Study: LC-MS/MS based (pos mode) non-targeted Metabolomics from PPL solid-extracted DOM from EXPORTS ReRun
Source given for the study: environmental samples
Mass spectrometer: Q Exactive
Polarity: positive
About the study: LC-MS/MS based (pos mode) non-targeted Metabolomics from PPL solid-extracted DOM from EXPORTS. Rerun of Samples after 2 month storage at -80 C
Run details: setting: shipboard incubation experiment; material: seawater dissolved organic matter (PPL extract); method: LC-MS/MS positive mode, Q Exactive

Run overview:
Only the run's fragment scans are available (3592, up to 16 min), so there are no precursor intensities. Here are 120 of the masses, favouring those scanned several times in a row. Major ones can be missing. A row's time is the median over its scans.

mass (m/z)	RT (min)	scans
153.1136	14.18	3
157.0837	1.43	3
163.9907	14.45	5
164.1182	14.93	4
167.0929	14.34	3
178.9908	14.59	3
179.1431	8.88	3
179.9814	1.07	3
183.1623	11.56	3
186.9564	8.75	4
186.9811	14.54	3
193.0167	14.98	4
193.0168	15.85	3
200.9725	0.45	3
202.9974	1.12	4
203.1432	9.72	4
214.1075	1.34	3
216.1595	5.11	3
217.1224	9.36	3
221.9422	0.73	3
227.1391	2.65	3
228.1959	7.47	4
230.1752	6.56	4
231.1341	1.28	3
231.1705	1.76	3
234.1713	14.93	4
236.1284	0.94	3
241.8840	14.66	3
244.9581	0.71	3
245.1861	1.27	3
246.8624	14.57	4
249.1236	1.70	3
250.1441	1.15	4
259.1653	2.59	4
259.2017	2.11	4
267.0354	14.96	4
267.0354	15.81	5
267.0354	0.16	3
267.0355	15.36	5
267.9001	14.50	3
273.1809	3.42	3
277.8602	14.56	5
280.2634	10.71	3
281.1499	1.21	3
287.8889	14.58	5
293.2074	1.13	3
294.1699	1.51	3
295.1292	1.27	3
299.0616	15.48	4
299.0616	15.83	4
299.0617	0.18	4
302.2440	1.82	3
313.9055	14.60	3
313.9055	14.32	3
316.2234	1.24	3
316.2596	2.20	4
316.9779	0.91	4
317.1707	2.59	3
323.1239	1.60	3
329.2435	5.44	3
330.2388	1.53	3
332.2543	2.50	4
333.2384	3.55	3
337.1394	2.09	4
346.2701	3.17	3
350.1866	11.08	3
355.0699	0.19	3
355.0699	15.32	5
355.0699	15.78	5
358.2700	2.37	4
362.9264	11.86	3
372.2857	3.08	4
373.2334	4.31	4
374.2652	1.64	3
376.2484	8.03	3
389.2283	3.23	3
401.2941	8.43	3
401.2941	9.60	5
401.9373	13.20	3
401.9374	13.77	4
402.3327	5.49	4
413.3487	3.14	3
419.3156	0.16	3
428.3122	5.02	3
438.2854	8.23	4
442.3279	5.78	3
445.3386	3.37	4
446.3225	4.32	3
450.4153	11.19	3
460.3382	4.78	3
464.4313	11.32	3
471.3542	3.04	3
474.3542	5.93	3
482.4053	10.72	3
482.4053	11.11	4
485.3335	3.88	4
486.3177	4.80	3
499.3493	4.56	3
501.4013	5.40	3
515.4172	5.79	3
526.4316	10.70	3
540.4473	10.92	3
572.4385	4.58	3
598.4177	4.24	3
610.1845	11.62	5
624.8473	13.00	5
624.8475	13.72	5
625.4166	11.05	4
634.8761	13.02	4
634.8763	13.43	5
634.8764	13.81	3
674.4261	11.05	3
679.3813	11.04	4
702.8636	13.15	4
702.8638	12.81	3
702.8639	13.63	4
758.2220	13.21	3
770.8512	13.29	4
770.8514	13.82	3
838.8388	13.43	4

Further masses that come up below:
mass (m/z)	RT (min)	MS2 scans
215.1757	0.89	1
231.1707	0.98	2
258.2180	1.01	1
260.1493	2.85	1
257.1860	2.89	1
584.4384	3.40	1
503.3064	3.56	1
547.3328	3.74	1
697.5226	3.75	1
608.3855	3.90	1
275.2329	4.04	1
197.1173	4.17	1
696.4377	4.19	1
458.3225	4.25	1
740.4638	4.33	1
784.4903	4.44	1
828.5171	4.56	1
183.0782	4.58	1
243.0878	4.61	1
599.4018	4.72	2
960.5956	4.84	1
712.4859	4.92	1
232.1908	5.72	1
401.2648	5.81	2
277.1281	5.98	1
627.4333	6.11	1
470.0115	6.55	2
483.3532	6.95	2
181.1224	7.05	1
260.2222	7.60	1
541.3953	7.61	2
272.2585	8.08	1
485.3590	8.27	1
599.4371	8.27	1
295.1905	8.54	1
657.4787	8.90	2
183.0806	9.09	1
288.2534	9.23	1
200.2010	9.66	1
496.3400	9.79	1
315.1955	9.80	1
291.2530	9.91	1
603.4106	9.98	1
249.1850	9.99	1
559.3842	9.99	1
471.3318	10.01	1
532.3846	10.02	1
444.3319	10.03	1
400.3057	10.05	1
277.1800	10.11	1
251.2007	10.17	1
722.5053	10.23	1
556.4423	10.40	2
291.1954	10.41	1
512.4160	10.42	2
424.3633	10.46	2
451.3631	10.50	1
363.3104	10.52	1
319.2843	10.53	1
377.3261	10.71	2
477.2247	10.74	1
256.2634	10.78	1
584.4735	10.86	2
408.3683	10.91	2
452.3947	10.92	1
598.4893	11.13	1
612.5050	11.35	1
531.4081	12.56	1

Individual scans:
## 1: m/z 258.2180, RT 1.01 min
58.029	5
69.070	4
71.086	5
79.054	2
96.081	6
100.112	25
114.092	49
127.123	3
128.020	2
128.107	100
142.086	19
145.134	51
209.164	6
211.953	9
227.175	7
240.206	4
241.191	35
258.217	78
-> Tentatively 6-amino-N-[6-(methylamino)-6-oxohexyl]hexanamide, CNC(=O)CCCCCNC(=O)CCCCCN (C13H27N3O2, [M+H]+).
Candidates for C13H27N3O2 [M+H]+, with the chance of each:
  6-amino-N-[6-(methylamino)-6-oxohexyl]hexanamide, CNC(=O)CCCCCNC(=O)CCCCCN 55%
  none of these 45%
Fragment ions:
  58.029 C2H4NO+
  71.086 C5H11+ loss of C8H17N3O2
  96.081 C6H10N+ loss of C7H18N2O2
  100.112 C6H14N+ loss of C7H14N2O2
  114.092 C6H12NO+ loss of C7H16N2O
  128.107 C7H14NO+ loss of C6H14N2O
  142.086 C7H12NO2+ loss of C6H16N2
  145.134 C7H17N2O+ loss of C6H11NO
  209.164 C12H21N2O+
  227.175 C12H23N2O2+ loss of CH5N
  241.191 C13H25N2O2+ loss of NH3
  258.217 C13H28N3O2+ precursor

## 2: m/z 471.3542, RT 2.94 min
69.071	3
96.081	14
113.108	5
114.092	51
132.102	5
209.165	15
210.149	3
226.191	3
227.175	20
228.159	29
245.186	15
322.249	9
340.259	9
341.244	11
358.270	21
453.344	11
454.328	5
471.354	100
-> [M+H]+ of C24H46N4O5, probably NCCCCCC(=O)NCCCCCC(=O)NCCCCCC(=O)NCCCCCC(=O)O. Likely class: Fatty Acyls.
Candidates for C24H46N4O5 [M+H]+, with the chance of each:
  NCCCCCC(=O)NCCCCCC(=O)NCCCCCC(=O)NCCCCCC(=O)O 77%
  none of these 23%
Fragment ions:
  69.071 C5H9+
  96.081 C6H10N+
  113.108 C6H13N2+
  114.092 C6H12NO+
  132.102 C6H14NO2+
  209.165 C12H21N2O+
  210.149 C12H20NO2+
  226.191 C12H24N3O+
  227.175 C12H23N2O2+
  228.159 C12H22NO3+
  245.186 C12H25N2O3+
  322.249 C18H32N3O2+ loss of C6H15NO3
  340.259 C18H34N3O3+ loss of C6H13NO2
  341.244 C18H33N2O4+ loss of C6H14N2O
  358.270 C18H36N3O4+ loss of C6H11NO
  453.344 C24H45N4O4+ loss of H2O
  454.328 C24H44N3O5+ loss of NH3
  471.354 C24H47N4O5+ precursor

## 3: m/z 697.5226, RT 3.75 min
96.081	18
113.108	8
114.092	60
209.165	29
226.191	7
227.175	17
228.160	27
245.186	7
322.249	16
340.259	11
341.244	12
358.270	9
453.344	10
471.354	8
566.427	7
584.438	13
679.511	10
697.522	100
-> [M+H]+ of C36H68N6O7, probably NCCCCCC(=O)NCCCCCC(=O)NCCCCCC(=O)NCCCCCC(=O)NCCCCCC(=O)NCCCCCC(=O)O.
Candidates for C36H68N6O7 [M+H]+, with the chance of each:
  NCCCCCC(=O)NCCCCCC(=O)NCCCCCC(=O)NCCCCCC(=O)NCCCCCC(=O)NCCCCCC(=O)O 79%
  none of these 21%
Fragment ions:
  96.081 C6H10N+
  113.108 C6H13N2+
  114.092 C6H12NO+
  209.165 C12H21N2O+
  226.191 C12H24N3O+
  227.175 C12H23N2O2+
  228.160 C12H22NO3+
  245.186 C12H25N2O3+
  322.249 C18H32N3O2+
  340.259 C18H34N3O3+
  341.244 C18H33N2O4+
  453.344 C24H45N4O4+
  471.354 C24H47N4O5+
  566.427 C30H56N5O5+ loss of C6H13NO2
  584.438 C30H58N5O6+ loss of C6H11NO
  697.522 C36H69N6O7+ precursor

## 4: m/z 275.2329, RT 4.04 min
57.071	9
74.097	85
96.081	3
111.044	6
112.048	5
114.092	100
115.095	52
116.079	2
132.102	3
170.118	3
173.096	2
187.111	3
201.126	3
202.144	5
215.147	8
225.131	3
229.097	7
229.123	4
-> [M+NH4]+ of C14H27NO3; probably 6-(octanoylamino)hexanoic acid, CCCCCCCC(=O)NCCCCCC(=O)O or a near isomer.
Candidates for C14H27NO3 [M+NH4]+, with the chance of each:
  6-(octanoylamino)hexanoic acid, CCCCCCCC(=O)NCCCCCC(=O)O 19%
  7-(heptylamino)-7-oxoheptanoic acid, CCCCCCCNC(=O)CCCCCC(=O)O 4%
  none of these 77%
Fragment ions:
  57.071 C4H9+
  74.097 C4H12N+
  111.044 C6H7O2+
  114.092 C6H12NO+ loss of C8H19NO2
  202.144 C10H20NO3+ loss of C4H11N

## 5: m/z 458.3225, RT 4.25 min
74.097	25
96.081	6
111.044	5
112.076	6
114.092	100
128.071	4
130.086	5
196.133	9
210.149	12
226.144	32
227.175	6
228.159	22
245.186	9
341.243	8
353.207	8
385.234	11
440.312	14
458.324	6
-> Tentatively CC(C)(C)OC(=O)NCCCCCC(=O)NCCCCCC(=O)NCCCCCC(=O)O or a related isomer (C23H43N3O6, [M+H]+).
Fragment ions:
  74.097 C4H12N+
  96.081 C6H10N+
  111.044 C6H7O2+
  112.076 C6H10NO+
  114.092 C6H12NO+
  128.071 C6H10NO2+
  130.086 C6H12NO2+
  196.133 C11H18NO2+
  210.149 C12H20NO2+
  226.144 C12H20NO3+
  227.175 C12H23N2O2+
  228.159 C12H22NO3+
  245.186 C12H25N2O3+
  385.234 C19H33N2O6+ loss of C4H11N
  440.312 C23H42N3O5+ loss of H2O
  458.324 C23H44N3O6+ precursor

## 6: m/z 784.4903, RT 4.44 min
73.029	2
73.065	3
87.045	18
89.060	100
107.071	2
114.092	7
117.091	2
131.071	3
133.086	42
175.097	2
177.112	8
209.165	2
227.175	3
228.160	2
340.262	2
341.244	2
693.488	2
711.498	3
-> [M+NH4]+ of C34H70O18, probably HO-PEG17-OH, OCCOCCOCCOCCOCCOCCOCCOCCOCCOCCOCCOCCOCCOCCOCCOCCOCCO. Likely class: Organooxygen compounds.
Candidates for C34H70O18 [M+NH4]+, with the chance of each:
  HO-PEG17-OH, OCCOCCOCCOCCOCCOCCOCCOCCOCCOCCOCCOCCOCCOCCOCCOCCOCCO 86%
  none of these 14%
Fragment ions:
  87.045 C4H7O2+
  89.060 C4H9O2+
  133.086 C6H13O3+
  177.112 C8H17O4+

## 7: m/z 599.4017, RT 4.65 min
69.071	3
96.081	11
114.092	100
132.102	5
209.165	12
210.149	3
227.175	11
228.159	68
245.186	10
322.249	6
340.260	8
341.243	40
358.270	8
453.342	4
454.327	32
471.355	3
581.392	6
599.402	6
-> Tentatively O=C(O)CCCCCNC(=O)CCCCCNC(=O)CCCCCNC(=O)CCCCCNC(=O)CCCCC(=O)O (C30H54N4O8, [M+H]+). Likely class: Fatty Acyls.
Candidates for C30H54N4O8 [M+H]+, with the chance of each:
  O=C(O)CCCCCNC(=O)CCCCCNC(=O)CCCCCNC(=O)CCCCCNC(=O)CCCCC(=O)O 52%
  none of these 48%
Fragment ions:
  96.081 C6H10N+
  114.092 C6H12NO+
  132.102 C6H14NO2+
  209.165 C12H21N2O+
  227.175 C12H23N2O2+
  228.159 C12H22NO3+
  245.186 C12H25N2O3+
  340.260 C18H34N3O3+
  341.243 C18H33N2O4+
  358.270 C18H36N3O4+
  454.327 C24H44N3O5+ loss of C6H11NO3
  581.392 C30H53N4O7+ loss of H2O
  599.402 C30H55N4O8+ precursor

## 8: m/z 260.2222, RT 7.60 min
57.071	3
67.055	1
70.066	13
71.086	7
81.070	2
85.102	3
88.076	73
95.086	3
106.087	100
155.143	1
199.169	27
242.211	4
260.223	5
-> [M+H]+ of C14H29NO3, probably N,N-bis(2-hydroxyethyl)decanamide, CCCCCCCCCC(=O)N(CCO)CCO. Likely class: Fatty Acyls.
Candidates for C14H29NO3 [M+H]+, with the chance of each:
  N,N-bis(2-hydroxyethyl)decanamide, CCCCCCCCCC(=O)N(CCO)CCO 77%
  none of these 23%
Fragment ions:
  70.066 C4H8N+ loss of C10H22O3
  71.086 C5H11+ loss of C9H19NO3
  88.076 C4H10NO+ loss of C10H20O2
  106.087 C4H12NO2+ loss of C10H18O
  199.169 C12H23O2+ loss of C2H7NO
  260.223 C14H30NO3+ precursor

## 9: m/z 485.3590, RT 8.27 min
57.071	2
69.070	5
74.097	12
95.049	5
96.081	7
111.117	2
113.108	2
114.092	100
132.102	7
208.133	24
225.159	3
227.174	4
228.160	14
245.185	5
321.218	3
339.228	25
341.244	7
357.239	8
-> Tentatively O=C(O)CCCCCNC(=O)CCCCCCCCCCCCC(=O)NCCCCCC(=O)O or a related isomer (C26H48N2O6, [M+H]+). Likely class: Fatty Acyls.
Fragment ions:
  69.070 C5H9+
  74.097 C4H12N+
  95.049 C6H7O+
  96.081 C6H10N+
  114.092 C6H12NO+
  132.102 C6H14NO2+
  208.133 C12H18NO2+
  228.160 C12H22NO3+
  339.228 C18H31N2O4+ loss of C8H18O2
  341.244 C18H33N2O4+ loss of C8H16O2
  357.239 C18H33N2O5+ loss of C8H16O

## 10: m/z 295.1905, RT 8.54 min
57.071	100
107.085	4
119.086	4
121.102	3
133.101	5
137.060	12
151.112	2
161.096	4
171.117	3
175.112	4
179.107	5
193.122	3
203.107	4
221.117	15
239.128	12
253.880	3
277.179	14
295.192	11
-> Tentatively CC(C)(C)C1=CC(O)(CCC(=O)O)C=C(C(C)(C)C)C1=O or a related isomer (C17H26O4, [M+H]+).
Candidates for C17H26O4 [M+H]+, with the chance of each:
  CC(C)(C)C1=CC(O)(CCC(=O)O)C=C(C(C)(C)C)C1=O 25%
  none of these 75%
Fragment ions:
  57.071 C4H9+
  119.086 C9H11+ loss of C8H16O4
  133.101 C10H13+ loss of C7H14O4
  137.060 C8H9O2+ loss of C9H18O2
  175.112 C12H15O+ loss of C5H12O3
  179.107 C11H15O2+ loss of C6H12O2
  221.117 C13H17O3+ loss of C4H10O
  239.128 C13H19O4+ loss of C4H8
  295.192 C17H27O4+ precursor

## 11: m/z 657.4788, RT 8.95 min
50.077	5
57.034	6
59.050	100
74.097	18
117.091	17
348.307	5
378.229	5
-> PPG (11), CC(O)COC(C)COC(C)COC(C)COC(C)COC(C)COC(C)COC(C)COC(C)COC(C)COC(C)CO; C33H68O12, [M+H]+. No standard was run. Likely class: Organooxygen compounds.
Candidates for C33H68O12 [M+H]+, with the chance of each:
  PPG (11), CC(O)COC(C)COC(C)COC(C)COC(C)COC(C)COC(C)COC(C)COC(C)COC(C)COC(C)CO 96%
  none of these 4%
Fragment ions:
  57.034 C3H5O+
  59.050 C3H7O+
  117.091 C6H13O2+

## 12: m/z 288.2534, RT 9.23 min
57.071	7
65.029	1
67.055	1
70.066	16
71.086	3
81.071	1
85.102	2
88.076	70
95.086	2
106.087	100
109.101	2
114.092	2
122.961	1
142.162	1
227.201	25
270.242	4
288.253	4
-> Lauryl diethanolamide, C16H33NO3, [M+H]+, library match (level 2). SMILES CCCCCCCCCCCC(=O)N(CCO)CCO Branching and double-bond position are not determined by this spectrum. Belongs to Fatty Acyls.
Fragment ions:
  57.071 C4H9+
  67.055 C5H7+
  70.066 C4H8N+
  71.086 C5H11+
  81.071 C6H9+
  85.102 C6H13+
  88.076 C4H10NO+
  95.086 C7H11+
  106.087 C4H12NO2+ loss of C12H22O
  109.101 C8H13+
  227.201 C14H27O2+ loss of C2H7NO
  288.253 C16H34NO3+ precursor

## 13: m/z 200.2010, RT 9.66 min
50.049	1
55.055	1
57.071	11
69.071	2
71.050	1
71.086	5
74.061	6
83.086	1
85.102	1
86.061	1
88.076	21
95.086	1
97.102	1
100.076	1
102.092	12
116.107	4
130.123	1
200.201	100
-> [M+H]+ of C12H25NO; probably Dodecanamide, CCCCCCCCCCCC(N)=O or a near isomer. Likely class: Fatty Acyls.
Fragment ions:
  55.055 C4H7+ loss of C8H19NO
  57.071 C4H9+ loss of C8H17NO
  69.071 C5H9+ loss of C7H17NO
  71.050 C4H7O+ loss of C8H19N
  71.086 C5H11+ loss of C7H15NO
  74.061 C3H8NO+ loss of C9H18
  83.086 C6H11+ loss of C6H15NO
  85.102 C6H13+ loss of C6H13NO
  88.076 C4H10NO+ loss of C8H16
  100.076 C5H10NO+ loss of C7H16
  102.092 C5H12NO+ loss of C7H14
  116.107 C6H14NO+ loss of C6H12
  130.123 C7H16NO+ loss of C5H10
  200.201 C12H26NO+ precursor

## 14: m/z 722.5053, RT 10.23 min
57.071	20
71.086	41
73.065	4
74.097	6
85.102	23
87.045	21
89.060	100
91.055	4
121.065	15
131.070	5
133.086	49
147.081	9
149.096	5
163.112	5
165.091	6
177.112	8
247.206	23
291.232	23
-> Tentatively CCCCCCCCCc1ccc(OCCOCCOCCOCCOCCOCCOCCOCCOCCOCCOCCO)cc1 or a related isomer (C37H68O12, [M+NH4]+). Likely class: Phenol ethers.
Candidates for C37H68O12 [M+NH4]+, with the chance of each:
  CCCCCCCCCc1ccc(OCCOCCOCCOCCOCCOCCOCCOCCOCCOCCOCCO)cc1 37%
  CCCCCCC(C)(C)c1ccc(OCCOCCOCCOCCOCCOCCOCCOCCOCCOCCOCCO)cc1 11%
  CCC(C)CCC(CC)c1ccc(OCCOCCOCCOCCOCCOCCOCCOCCOCCOCCOCCO)cc1 6%
  none of these 46%
Fragment ions:
  57.071 C4H9+
  71.086 C5H11+
  73.065 C4H9O+
  85.102 C6H13+
  87.045 C4H7O2+
  89.060 C4H9O2+
  121.065 C8H9O+
  131.070 C6H11O3+
  133.086 C6H13O3+
  147.081 C10H11O+
  149.096 C10H13O+
  163.112 C11H15O+
  165.091 C10H13O2+
  177.112 C8H17O4+
  247.206 C17H27O+
  291.232 C19H31O2+

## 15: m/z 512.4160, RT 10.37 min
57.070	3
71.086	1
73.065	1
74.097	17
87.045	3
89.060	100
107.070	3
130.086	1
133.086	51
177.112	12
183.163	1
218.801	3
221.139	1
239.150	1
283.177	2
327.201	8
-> Tentatively Dodecylheptaglycol, CCCCCCCCCCCCOCCOCCOCCOCCOCCOCCOCCO or a related isomer (C26H54O8, [M+NH4]+). Likely class: Organooxygen compounds.
Fragment ions:
  89.060 C4H9O2+
  133.086 C6H13O3+
  177.112 C8H17O4+

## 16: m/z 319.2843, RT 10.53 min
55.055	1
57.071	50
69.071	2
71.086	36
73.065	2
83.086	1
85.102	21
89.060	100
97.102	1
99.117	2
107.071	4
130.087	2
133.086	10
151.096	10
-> Neutral formula C18H38O4 ([M+H]+); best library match Triethylene Glycol Monododecyl Ether, SMILES CCCCCCCCCCCCOCCOCCOCCO. Chain isomers are possible.
Fragment ions:
  57.071 C4H9+
  71.086 C5H11+
  73.065 C4H9O+
  85.102 C6H13+
  97.102 C7H13+
  99.117 C7H15+
  107.071 C4H11O3+
  151.096 C6H15O4+ loss of C12H24

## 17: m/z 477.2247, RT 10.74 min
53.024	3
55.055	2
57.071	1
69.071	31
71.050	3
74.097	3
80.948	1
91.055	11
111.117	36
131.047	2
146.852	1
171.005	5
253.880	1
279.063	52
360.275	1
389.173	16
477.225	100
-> Tentatively CC(C)C(=O)OCC(C)(C)C(OC(=O)c1ccccc1C(=O)OCc1ccccc1)C(C)C or a related isomer (C27H34O6, [M+Na]+). Likely class: Benzene and substituted derivatives.
Fragment ions:
  69.071 C5H9+
  71.050 C4H7O+
  91.055 C7H7+
  111.117 C8H15+
  279.063 C15H12NaO4+ loss of C12H22O2
  389.173 C23H26NaO4+ loss of C4H8O2
  477.225 C27H34NaO6+ precursor

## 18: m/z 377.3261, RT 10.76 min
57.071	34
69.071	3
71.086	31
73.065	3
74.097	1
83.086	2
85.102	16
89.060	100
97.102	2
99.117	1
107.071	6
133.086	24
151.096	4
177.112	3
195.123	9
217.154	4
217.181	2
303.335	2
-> Tentatively 2-[2-[2-(2-tridecoxyethoxy)ethoxy]ethoxy]ethanol, CCCCCCCCCCCCCOCCOCCOCCOCCO or a related isomer (C21H44O5, [M+H]+). Likely class: Organooxygen compounds.
Fragment ions:
  57.071 C4H9+
  71.086 C5H11+
  85.102 C6H13+
  107.071 C4H11O3+
  195.123 C8H19O5+ loss of C13H26

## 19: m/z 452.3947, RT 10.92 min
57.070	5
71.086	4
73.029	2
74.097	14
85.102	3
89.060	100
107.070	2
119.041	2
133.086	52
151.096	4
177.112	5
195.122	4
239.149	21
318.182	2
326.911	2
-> Tentatively CCCCCCCCCCCCCCOCCOCCOCCOCCOCCO or a related isomer (C24H50O6, [M+NH4]+). Likely class: Organooxygen compounds.
Fragment ions:
  57.070 C4H9+
  71.086 C5H11+
  151.096 C6H15O4+
  195.122 C8H19O5+
  239.149 C10H23O6+

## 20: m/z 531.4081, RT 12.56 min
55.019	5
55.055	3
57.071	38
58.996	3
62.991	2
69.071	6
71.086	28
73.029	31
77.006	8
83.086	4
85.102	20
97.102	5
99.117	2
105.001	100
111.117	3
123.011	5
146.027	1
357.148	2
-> [M+H]+ of C30H58O5S; probably CCCCCCCCCCCCOC(=O)CCSCCC(=O)OCCCCCCC(O)CCCCC or a near isomer. Likely class: Carboxylic acids and derivatives.
Fragment ions:
  55.019 C3H3O+
  57.071 C4H9+
  69.071 C5H9+
  71.086 C5H11+
  73.029 C3H5O2+
  77.006 C2H5OS+
  85.102 C6H13+
  97.102 C7H13+
  105.001 C3H5O2S+
  123.011 C3H7O3S+

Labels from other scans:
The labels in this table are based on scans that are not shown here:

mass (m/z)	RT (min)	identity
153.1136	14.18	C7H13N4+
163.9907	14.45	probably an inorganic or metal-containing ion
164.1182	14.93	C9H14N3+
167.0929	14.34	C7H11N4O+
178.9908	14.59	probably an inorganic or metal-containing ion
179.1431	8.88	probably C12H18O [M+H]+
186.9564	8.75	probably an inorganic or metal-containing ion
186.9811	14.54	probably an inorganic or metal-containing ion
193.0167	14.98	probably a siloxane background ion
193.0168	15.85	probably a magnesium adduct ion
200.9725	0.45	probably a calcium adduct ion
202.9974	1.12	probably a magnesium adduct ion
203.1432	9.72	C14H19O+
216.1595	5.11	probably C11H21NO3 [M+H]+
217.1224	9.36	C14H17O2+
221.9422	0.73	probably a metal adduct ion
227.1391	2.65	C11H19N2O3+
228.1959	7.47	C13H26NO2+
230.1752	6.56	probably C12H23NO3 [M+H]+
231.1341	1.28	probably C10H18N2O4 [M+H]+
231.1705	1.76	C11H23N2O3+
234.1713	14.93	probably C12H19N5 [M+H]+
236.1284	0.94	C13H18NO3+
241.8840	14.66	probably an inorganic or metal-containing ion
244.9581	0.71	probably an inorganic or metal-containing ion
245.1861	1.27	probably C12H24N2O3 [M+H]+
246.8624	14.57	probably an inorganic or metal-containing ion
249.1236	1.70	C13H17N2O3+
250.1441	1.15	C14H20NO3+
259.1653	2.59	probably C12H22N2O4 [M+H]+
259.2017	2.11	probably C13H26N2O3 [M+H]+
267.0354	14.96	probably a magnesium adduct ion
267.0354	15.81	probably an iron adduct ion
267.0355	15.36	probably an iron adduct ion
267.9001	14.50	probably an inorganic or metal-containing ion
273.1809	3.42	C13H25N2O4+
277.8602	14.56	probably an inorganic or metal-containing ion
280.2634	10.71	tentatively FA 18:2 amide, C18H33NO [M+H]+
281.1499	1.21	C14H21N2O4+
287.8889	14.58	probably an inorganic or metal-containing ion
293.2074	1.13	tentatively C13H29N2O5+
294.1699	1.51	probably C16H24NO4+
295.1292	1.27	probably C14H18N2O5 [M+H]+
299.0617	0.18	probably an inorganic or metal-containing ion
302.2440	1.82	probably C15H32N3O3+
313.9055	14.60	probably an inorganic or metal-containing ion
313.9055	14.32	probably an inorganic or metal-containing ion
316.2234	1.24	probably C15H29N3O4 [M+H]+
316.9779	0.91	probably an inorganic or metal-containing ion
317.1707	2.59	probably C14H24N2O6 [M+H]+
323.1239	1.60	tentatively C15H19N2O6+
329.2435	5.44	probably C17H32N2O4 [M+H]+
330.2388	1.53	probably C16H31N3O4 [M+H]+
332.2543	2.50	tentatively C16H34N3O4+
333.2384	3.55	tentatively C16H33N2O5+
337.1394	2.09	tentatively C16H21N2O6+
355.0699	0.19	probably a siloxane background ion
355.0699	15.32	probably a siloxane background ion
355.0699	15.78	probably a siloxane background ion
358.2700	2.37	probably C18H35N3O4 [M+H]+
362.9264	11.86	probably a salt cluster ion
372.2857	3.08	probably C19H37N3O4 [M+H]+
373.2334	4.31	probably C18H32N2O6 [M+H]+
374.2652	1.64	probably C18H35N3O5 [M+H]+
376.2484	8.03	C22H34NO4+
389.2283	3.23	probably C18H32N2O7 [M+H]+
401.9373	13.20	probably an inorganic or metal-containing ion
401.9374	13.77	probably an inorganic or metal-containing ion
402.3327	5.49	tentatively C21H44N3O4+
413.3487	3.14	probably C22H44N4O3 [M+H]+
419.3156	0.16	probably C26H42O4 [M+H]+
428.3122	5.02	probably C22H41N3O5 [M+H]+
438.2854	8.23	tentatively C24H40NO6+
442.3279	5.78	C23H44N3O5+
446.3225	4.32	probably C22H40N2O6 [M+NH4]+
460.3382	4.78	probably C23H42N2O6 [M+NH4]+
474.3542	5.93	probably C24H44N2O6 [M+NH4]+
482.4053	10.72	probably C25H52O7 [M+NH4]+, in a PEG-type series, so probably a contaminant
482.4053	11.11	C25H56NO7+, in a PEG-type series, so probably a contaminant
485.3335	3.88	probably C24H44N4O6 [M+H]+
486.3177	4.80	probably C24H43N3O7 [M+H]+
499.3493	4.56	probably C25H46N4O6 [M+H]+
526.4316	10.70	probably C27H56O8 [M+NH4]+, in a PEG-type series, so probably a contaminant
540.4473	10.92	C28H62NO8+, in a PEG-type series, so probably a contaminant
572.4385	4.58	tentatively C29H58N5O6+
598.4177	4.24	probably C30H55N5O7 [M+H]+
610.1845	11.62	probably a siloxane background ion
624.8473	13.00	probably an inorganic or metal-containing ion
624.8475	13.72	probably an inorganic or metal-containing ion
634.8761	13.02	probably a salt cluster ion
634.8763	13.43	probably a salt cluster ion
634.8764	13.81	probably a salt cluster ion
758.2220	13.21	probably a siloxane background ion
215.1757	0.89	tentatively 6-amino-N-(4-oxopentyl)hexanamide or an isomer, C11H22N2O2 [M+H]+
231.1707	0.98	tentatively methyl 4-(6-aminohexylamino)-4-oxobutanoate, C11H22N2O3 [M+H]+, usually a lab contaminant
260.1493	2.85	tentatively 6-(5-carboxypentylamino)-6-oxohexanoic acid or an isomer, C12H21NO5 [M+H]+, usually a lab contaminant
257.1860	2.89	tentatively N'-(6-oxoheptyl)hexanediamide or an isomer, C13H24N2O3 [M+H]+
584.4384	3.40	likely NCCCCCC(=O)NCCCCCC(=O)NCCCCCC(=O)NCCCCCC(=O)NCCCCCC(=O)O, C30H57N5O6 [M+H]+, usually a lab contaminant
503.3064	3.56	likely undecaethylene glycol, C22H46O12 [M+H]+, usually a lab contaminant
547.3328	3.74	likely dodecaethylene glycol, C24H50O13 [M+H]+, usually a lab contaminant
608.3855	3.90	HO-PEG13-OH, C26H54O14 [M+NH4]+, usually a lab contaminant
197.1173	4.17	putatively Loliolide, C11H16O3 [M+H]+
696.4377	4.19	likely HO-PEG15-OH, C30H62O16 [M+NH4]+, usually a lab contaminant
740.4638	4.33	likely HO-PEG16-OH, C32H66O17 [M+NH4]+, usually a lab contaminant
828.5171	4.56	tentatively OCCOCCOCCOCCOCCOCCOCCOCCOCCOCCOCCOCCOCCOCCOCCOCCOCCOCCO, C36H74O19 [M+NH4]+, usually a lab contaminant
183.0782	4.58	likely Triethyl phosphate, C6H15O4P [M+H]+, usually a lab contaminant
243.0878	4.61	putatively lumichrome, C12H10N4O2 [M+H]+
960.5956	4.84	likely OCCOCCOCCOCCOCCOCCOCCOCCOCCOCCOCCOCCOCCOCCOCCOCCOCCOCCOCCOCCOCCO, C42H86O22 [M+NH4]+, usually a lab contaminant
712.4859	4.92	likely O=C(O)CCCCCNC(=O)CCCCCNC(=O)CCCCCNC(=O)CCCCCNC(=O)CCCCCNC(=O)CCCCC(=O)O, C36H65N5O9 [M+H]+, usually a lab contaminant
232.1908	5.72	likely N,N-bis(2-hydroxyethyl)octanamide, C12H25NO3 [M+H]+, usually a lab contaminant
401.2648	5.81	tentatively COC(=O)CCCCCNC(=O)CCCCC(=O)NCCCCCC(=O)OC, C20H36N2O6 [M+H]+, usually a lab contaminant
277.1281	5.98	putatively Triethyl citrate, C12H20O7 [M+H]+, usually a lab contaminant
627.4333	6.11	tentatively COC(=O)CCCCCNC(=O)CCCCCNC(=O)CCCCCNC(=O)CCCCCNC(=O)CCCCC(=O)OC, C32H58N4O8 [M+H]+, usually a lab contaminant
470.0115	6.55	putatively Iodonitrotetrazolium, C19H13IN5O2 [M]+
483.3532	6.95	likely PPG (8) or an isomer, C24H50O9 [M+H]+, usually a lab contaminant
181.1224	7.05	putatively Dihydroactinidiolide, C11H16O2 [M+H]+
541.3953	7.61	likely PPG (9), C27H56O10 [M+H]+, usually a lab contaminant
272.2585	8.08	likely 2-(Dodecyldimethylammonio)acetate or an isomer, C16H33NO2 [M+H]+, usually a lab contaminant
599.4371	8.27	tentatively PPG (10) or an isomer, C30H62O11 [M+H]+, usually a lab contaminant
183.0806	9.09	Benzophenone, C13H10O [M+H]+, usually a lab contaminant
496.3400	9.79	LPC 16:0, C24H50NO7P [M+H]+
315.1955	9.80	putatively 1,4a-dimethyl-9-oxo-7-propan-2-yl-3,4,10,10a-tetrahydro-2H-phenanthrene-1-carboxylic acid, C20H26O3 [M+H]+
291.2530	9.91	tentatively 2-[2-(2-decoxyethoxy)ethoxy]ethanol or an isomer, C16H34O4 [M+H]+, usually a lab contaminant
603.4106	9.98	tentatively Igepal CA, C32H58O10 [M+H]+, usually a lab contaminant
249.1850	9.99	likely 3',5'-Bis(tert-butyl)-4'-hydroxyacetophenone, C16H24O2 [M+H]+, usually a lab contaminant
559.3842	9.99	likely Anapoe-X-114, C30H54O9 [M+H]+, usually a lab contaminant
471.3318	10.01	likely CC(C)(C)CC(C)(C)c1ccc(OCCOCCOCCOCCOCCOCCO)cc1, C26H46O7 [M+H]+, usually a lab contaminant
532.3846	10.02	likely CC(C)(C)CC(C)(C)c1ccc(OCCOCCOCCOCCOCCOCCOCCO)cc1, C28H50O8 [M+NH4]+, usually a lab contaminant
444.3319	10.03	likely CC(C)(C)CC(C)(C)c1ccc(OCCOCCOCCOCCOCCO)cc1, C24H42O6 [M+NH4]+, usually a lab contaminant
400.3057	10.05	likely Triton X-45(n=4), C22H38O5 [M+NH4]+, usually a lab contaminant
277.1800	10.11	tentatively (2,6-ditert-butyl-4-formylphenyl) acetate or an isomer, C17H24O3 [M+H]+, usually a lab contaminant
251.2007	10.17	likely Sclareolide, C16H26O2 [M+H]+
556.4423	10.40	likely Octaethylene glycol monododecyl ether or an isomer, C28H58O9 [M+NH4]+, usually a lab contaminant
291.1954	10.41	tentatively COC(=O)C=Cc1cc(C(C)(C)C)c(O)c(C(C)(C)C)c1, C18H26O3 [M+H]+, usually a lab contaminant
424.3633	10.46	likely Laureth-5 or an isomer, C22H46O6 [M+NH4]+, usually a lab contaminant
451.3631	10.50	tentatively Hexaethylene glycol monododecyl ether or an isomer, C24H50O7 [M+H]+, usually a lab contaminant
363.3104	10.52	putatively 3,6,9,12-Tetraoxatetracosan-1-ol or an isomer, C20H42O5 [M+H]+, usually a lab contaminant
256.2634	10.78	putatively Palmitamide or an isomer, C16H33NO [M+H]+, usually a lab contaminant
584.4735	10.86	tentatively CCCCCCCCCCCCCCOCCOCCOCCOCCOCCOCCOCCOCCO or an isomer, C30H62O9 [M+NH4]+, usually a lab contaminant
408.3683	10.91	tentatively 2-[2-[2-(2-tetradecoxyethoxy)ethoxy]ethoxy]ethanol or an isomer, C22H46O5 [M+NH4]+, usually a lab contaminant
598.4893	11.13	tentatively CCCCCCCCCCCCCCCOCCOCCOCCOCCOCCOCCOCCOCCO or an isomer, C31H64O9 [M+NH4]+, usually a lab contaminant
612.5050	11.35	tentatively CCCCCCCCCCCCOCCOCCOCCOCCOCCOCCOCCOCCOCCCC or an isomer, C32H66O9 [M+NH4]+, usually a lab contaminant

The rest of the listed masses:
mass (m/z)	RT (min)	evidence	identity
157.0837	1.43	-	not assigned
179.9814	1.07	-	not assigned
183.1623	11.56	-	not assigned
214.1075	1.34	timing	probably [M+H-NH3]+ of the molecule that gives 231.1341 (C10H18N2O4)
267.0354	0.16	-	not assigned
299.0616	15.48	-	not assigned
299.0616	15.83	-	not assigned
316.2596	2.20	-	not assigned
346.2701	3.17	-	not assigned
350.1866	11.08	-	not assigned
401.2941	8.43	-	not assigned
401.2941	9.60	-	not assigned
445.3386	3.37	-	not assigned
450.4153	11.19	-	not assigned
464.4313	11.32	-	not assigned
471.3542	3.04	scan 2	likely NCCCCCC(=O)NCCCCCC(=O)NCCCCCC(=O)NCCCCCC(=O)O, C24H46N4O5 [M+H]+, usually a lab contaminant
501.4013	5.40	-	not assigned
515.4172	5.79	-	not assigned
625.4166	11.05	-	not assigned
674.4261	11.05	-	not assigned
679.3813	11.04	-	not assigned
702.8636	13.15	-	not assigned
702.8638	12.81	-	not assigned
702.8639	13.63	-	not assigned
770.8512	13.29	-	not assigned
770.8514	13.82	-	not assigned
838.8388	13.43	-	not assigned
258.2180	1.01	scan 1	tentatively 6-amino-N-[6-(methylamino)-6-oxohexyl]hexanamide, C13H27N3O2 [M+H]+, usually a lab contaminant
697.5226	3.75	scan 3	likely NCCCCCC(=O)NCCCCCC(=O)NCCCCCC(=O)NCCCCCC(=O)NCCCCCC(=O)NCCCCCC(=O)O, C36H68N6O7 [M+H]+, usually a lab contaminant
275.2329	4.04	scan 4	likely 6-(octanoylamino)hexanoic acid or an isomer, C14H27NO3 [M+NH4]+
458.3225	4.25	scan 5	tentatively CC(C)(C)OC(=O)NCCCCCC(=O)NCCCCCC(=O)NCCCCCC(=O)O or an isomer, C23H43N3O6 [M+H]+
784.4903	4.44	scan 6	likely HO-PEG17-OH, C34H70O18 [M+NH4]+, usually a lab contaminant
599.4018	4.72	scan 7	tentatively O=C(O)CCCCCNC(=O)CCCCCNC(=O)CCCCCNC(=O)CCCCCNC(=O)CCCCC(=O)O, C30H54N4O8 [M+H]+, usually a lab contaminant
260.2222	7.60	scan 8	likely N,N-bis(2-hydroxyethyl)decanamide, C14H29NO3 [M+H]+, usually a lab contaminant
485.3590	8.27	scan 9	tentatively O=C(O)CCCCCNC(=O)CCCCCCCCCCCCC(=O)NCCCCCC(=O)O or an isomer, C26H48N2O6 [M+H]+, usually a lab contaminant
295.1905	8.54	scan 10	tentatively CC(C)(C)C1=CC(O)(CCC(=O)O)C=C(C(C)(C)C)C1=O or an isomer, C17H26O4 [M+H]+, usually a lab contaminant
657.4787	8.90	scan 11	PPG (11), C33H68O12 [M+H]+, usually a lab contaminant
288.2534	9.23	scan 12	putatively Lauryl diethanolamide or an isomer, C16H33NO3 [M+H]+, usually a lab contaminant
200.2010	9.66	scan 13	likely Dodecanamide or an isomer, C12H25NO [M+H]+, usually a lab contaminant
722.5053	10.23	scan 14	tentatively CCCCCCCCCc1ccc(OCCOCCOCCOCCOCCOCCOCCOCCOCCOCCOCCO)cc1 or an isomer, C37H68O12 [M+NH4]+, usually a lab contaminant
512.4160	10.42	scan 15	tentatively Dodecylheptaglycol or an isomer, C26H54O8 [M+NH4]+, usually a lab contaminant
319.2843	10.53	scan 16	putatively Triethylene Glycol Monododecyl Ether or an isomer, C18H38O4 [M+H]+, usually a lab contaminant
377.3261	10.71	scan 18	tentatively 2-[2-[2-(2-tridecoxyethoxy)ethoxy]ethoxy]ethanol or an isomer, C21H44O5 [M+H]+, usually a lab contaminant
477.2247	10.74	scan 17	tentatively CC(C)C(=O)OCC(C)(C)C(OC(=O)c1ccccc1C(=O)OCc1ccccc1)C(C)C or an isomer, C27H34O6 [M+Na]+, usually a lab contaminant
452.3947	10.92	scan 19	tentatively CCCCCCCCCCCCCCOCCOCCOCCOCCOCCO or an isomer, C24H50O6 [M+NH4]+, usually a lab contaminant
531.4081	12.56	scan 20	likely CCCCCCCCCCCCOC(=O)CCSCCC(=O)OCCCCCCC(O)CCCCC or an isomer, C30H58O5S [M+H]+, usually a lab contaminant

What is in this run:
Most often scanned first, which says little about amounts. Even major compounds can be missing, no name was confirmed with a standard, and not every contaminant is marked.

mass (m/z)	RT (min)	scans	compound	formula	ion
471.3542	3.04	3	likely NCCCCCC(=O)NCCCCCC(=O)NCCCCCC(=O)NCCCCCC(=O)O, usually a lab contaminant	C24H46N4O5	[M+H]+
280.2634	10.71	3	tentatively FA 18:2 amide	C18H33NO	[M+H]+
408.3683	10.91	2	tentatively 2-[2-[2-(2-tetradecoxyethoxy)ethoxy]ethoxy]ethanol or an isomer, usually a lab contaminant	C22H46O5	[M+NH4]+
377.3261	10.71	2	tentatively 2-[2-[2-(2-tridecoxyethoxy)ethoxy]ethoxy]ethanol or an isomer, usually a lab contaminant	C21H44O5	[M+H]+
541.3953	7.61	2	likely PPG (9), usually a lab contaminant	C27H56O10	[M+H]+
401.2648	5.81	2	tentatively COC(=O)CCCCCNC(=O)CCCCC(=O)NCCCCCC(=O)OC, usually a lab contaminant	C20H36N2O6	[M+H]+
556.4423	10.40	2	likely Octaethylene glycol monododecyl ether or an isomer, usually a lab contaminant	C28H58O9	[M+NH4]+
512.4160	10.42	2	tentatively Dodecylheptaglycol or an isomer, usually a lab contaminant	C26H54O8	[M+NH4]+
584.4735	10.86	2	tentatively CCCCCCCCCCCCCCOCCOCCOCCOCCOCCOCCOCCOCCO or an isomer, usually a lab contaminant	C30H62O9	[M+NH4]+
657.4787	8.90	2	PPG (11), usually a lab contaminant	C33H68O12	[M+H]+
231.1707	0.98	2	tentatively methyl 4-(6-aminohexylamino)-4-oxobutanoate, usually a lab contaminant	C11H22N2O3	[M+H]+
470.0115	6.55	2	putatively Iodonitrotetrazolium	C19H13IN5O2	[M]+
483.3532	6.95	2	likely PPG (8) or an isomer, usually a lab contaminant	C24H50O9	[M+H]+
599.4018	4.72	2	tentatively O=C(O)CCCCCNC(=O)CCCCCNC(=O)CCCCCNC(=O)CCCCCNC(=O)CCCCC(=O)O, usually a lab contaminant	C30H54N4O8	[M+H]+
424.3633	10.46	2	likely Laureth-5 or an isomer, usually a lab contaminant	C22H46O6	[M+NH4]+
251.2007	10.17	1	likely Sclareolide	C16H26O2	[M+H]+
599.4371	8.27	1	tentatively PPG (10) or an isomer, usually a lab contaminant	C30H62O11	[M+H]+
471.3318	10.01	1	likely CC(C)(C)CC(C)(C)c1ccc(OCCOCCOCCOCCOCCOCCO)cc1, usually a lab contaminant	C26H46O7	[M+H]+
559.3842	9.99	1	likely Anapoe-X-114, usually a lab contaminant	C30H54O9	[M+H]+
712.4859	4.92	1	likely O=C(O)CCCCCNC(=O)CCCCCNC(=O)CCCCCNC(=O)CCCCCNC(=O)CCCCCNC(=O)CCCCC(=O)O, usually a lab contaminant	C36H65N5O9	[M+H]+
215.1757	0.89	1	tentatively 6-amino-N-(4-oxopentyl)hexanamide or an isomer	C11H22N2O2	[M+H]+
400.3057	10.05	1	likely Triton X-45(n=4), usually a lab contaminant	C22H38O5	[M+NH4]+
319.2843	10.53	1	putatively Triethylene Glycol Monododecyl Ether or an isomer, usually a lab contaminant	C18H38O4	[M+H]+
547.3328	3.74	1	likely dodecaethylene glycol, usually a lab contaminant	C24H50O13	[M+H]+
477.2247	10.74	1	tentatively CC(C)C(=O)OCC(C)(C)C(OC(=O)c1ccccc1C(=O)OCc1ccccc1)C(C)C or an isomer, usually a lab contaminant	C27H34O6	[M+Na]+
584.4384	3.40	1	likely NCCCCCC(=O)NCCCCCC(=O)NCCCCCC(=O)NCCCCCC(=O)NCCCCCC(=O)O, usually a lab contaminant	C30H57N5O6	[M+H]+
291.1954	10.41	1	tentatively COC(=O)C=Cc1cc(C(C)(C)C)c(O)c(C(C)(C)C)c1, usually a lab contaminant	C18H26O3	[M+H]+
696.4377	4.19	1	likely HO-PEG15-OH, usually a lab contaminant	C30H62O16	[M+NH4]+
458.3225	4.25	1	tentatively CC(C)(C)OC(=O)NCCCCCC(=O)NCCCCCC(=O)NCCCCCC(=O)O or an isomer	C23H43N3O6	[M+H]+
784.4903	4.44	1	likely HO-PEG17-OH, usually a lab contaminant	C34H70O18	[M+NH4]+
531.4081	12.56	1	likely CCCCCCCCCCCCOC(=O)CCSCCC(=O)OCCCCCCC(O)CCCCC or an isomer, usually a lab contaminant	C30H58O5S	[M+H]+
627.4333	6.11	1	tentatively COC(=O)CCCCCNC(=O)CCCCCNC(=O)CCCCCNC(=O)CCCCCNC(=O)CCCCC(=O)OC, usually a lab contaminant	C32H58N4O8	[M+H]+
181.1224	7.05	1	putatively Dihydroactinidiolide	C11H16O2	[M+H]+
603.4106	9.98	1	tentatively Igepal CA, usually a lab contaminant	C32H58O10	[M+H]+
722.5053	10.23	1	tentatively CCCCCCCCCc1ccc(OCCOCCOCCOCCOCCOCCOCCOCCOCCOCCOCCO)cc1 or an isomer, usually a lab contaminant	C37H68O12	[M+NH4]+
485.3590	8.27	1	tentatively O=C(O)CCCCCNC(=O)CCCCCCCCCCCCC(=O)NCCCCCC(=O)O or an isomer, usually a lab contaminant	C26H48N2O6	[M+H]+
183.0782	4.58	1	likely Triethyl phosphate, usually a lab contaminant	C6H15O4P	[M+H]+
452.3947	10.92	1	tentatively CCCCCCCCCCCCCCOCCOCCOCCOCCOCCO or an isomer, usually a lab contaminant	C24H50O6	[M+NH4]+
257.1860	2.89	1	tentatively N'-(6-oxoheptyl)hexanediamide or an isomer	C13H24N2O3	[M+H]+
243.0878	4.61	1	putatively lumichrome	C12H10N4O2	[M+H]+
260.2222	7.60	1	likely N,N-bis(2-hydroxyethyl)decanamide, usually a lab contaminant	C14H29NO3	[M+H]+
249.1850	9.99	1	likely 3',5'-Bis(tert-butyl)-4'-hydroxyacetophenone, usually a lab contaminant	C16H24O2	[M+H]+
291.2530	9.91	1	tentatively 2-[2-(2-decoxyethoxy)ethoxy]ethanol or an isomer, usually a lab contaminant	C16H34O4	[M+H]+
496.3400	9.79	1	LPC 16:0	C24H50NO7P	[M+H]+
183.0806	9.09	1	Benzophenone, usually a lab contaminant	C13H10O	[M+H]+
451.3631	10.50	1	tentatively Hexaethylene glycol monododecyl ether or an isomer, usually a lab contaminant	C24H50O7	[M+H]+
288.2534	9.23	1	putatively Lauryl diethanolamide or an isomer, usually a lab contaminant	C16H33NO3	[M+H]+
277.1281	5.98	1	putatively Triethyl citrate, usually a lab contaminant	C12H20O7	[M+H]+
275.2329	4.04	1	likely 6-(octanoylamino)hexanoic acid or an isomer	C14H27NO3	[M+NH4]+
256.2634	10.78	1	putatively Palmitamide or an isomer, usually a lab contaminant	C16H33NO	[M+H]+
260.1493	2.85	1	tentatively 6-(5-carboxypentylamino)-6-oxohexanoic acid or an isomer, usually a lab contaminant	C12H21NO5	[M+H]+
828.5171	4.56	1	tentatively OCCOCCOCCOCCOCCOCCOCCOCCOCCOCCOCCOCCOCCOCCOCCOCCOCCOCCO, usually a lab contaminant	C36H74O19	[M+NH4]+
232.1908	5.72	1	likely N,N-bis(2-hydroxyethyl)octanamide, usually a lab contaminant	C12H25NO3	[M+H]+
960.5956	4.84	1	likely OCCOCCOCCOCCOCCOCCOCCOCCOCCOCCOCCOCCOCCOCCOCCOCCOCCOCCOCCOCCOCCO, usually a lab contaminant	C42H86O22	[M+NH4]+
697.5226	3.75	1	likely NCCCCCC(=O)NCCCCCC(=O)NCCCCCC(=O)NCCCCCC(=O)NCCCCCC(=O)NCCCCCC(=O)O, usually a lab contaminant	C36H68N6O7	[M+H]+
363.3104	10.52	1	putatively 3,6,9,12-Tetraoxatetracosan-1-ol or an isomer, usually a lab contaminant	C20H42O5	[M+H]+
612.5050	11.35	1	tentatively CCCCCCCCCCCCOCCOCCOCCOCCOCCOCCOCCOCCOCCCC or an isomer, usually a lab contaminant	C32H66O9	[M+NH4]+
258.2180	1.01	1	tentatively 6-amino-N-[6-(methylamino)-6-oxohexyl]hexanamide, usually a lab contaminant	C13H27N3O2	[M+H]+
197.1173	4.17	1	putatively Loliolide	C11H16O3	[M+H]+
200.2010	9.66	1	likely Dodecanamide or an isomer, usually a lab contaminant	C12H25NO	[M+H]+
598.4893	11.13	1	tentatively CCCCCCCCCCCCCCCOCCOCCOCCOCCOCCOCCOCCOCCO or an isomer, usually a lab contaminant	C31H64O9	[M+NH4]+
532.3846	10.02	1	likely CC(C)(C)CC(C)(C)c1ccc(OCCOCCOCCOCCOCCOCCOCCO)cc1, usually a lab contaminant	C28H50O8	[M+NH4]+
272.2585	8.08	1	likely 2-(Dodecyldimethylammonio)acetate or an isomer, usually a lab contaminant	C16H33NO2	[M+H]+
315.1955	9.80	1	putatively 1,4a-dimethyl-9-oxo-7-propan-2-yl-3,4,10,10a-tetrahydro-2H-phenanthrene-1-carboxylic acid	C20H26O3	[M+H]+
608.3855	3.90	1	HO-PEG13-OH, usually a lab contaminant	C26H54O14	[M+NH4]+
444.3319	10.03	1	likely CC(C)(C)CC(C)(C)c1ccc(OCCOCCOCCOCCOCCO)cc1, usually a lab contaminant	C24H42O6	[M+NH4]+
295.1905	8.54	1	tentatively CC(C)(C)C1=CC(O)(CCC(=O)O)C=C(C(C)(C)C)C1=O or an isomer, usually a lab contaminant	C17H26O4	[M+H]+
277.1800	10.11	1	tentatively (2,6-ditert-butyl-4-formylphenyl) acetate or an isomer, usually a lab contaminant	C17H24O3	[M+H]+
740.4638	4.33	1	likely HO-PEG16-OH, usually a lab contaminant	C32H66O17	[M+NH4]+
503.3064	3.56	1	likely undecaethylene glycol, usually a lab contaminant	C22H46O12	[M+H]+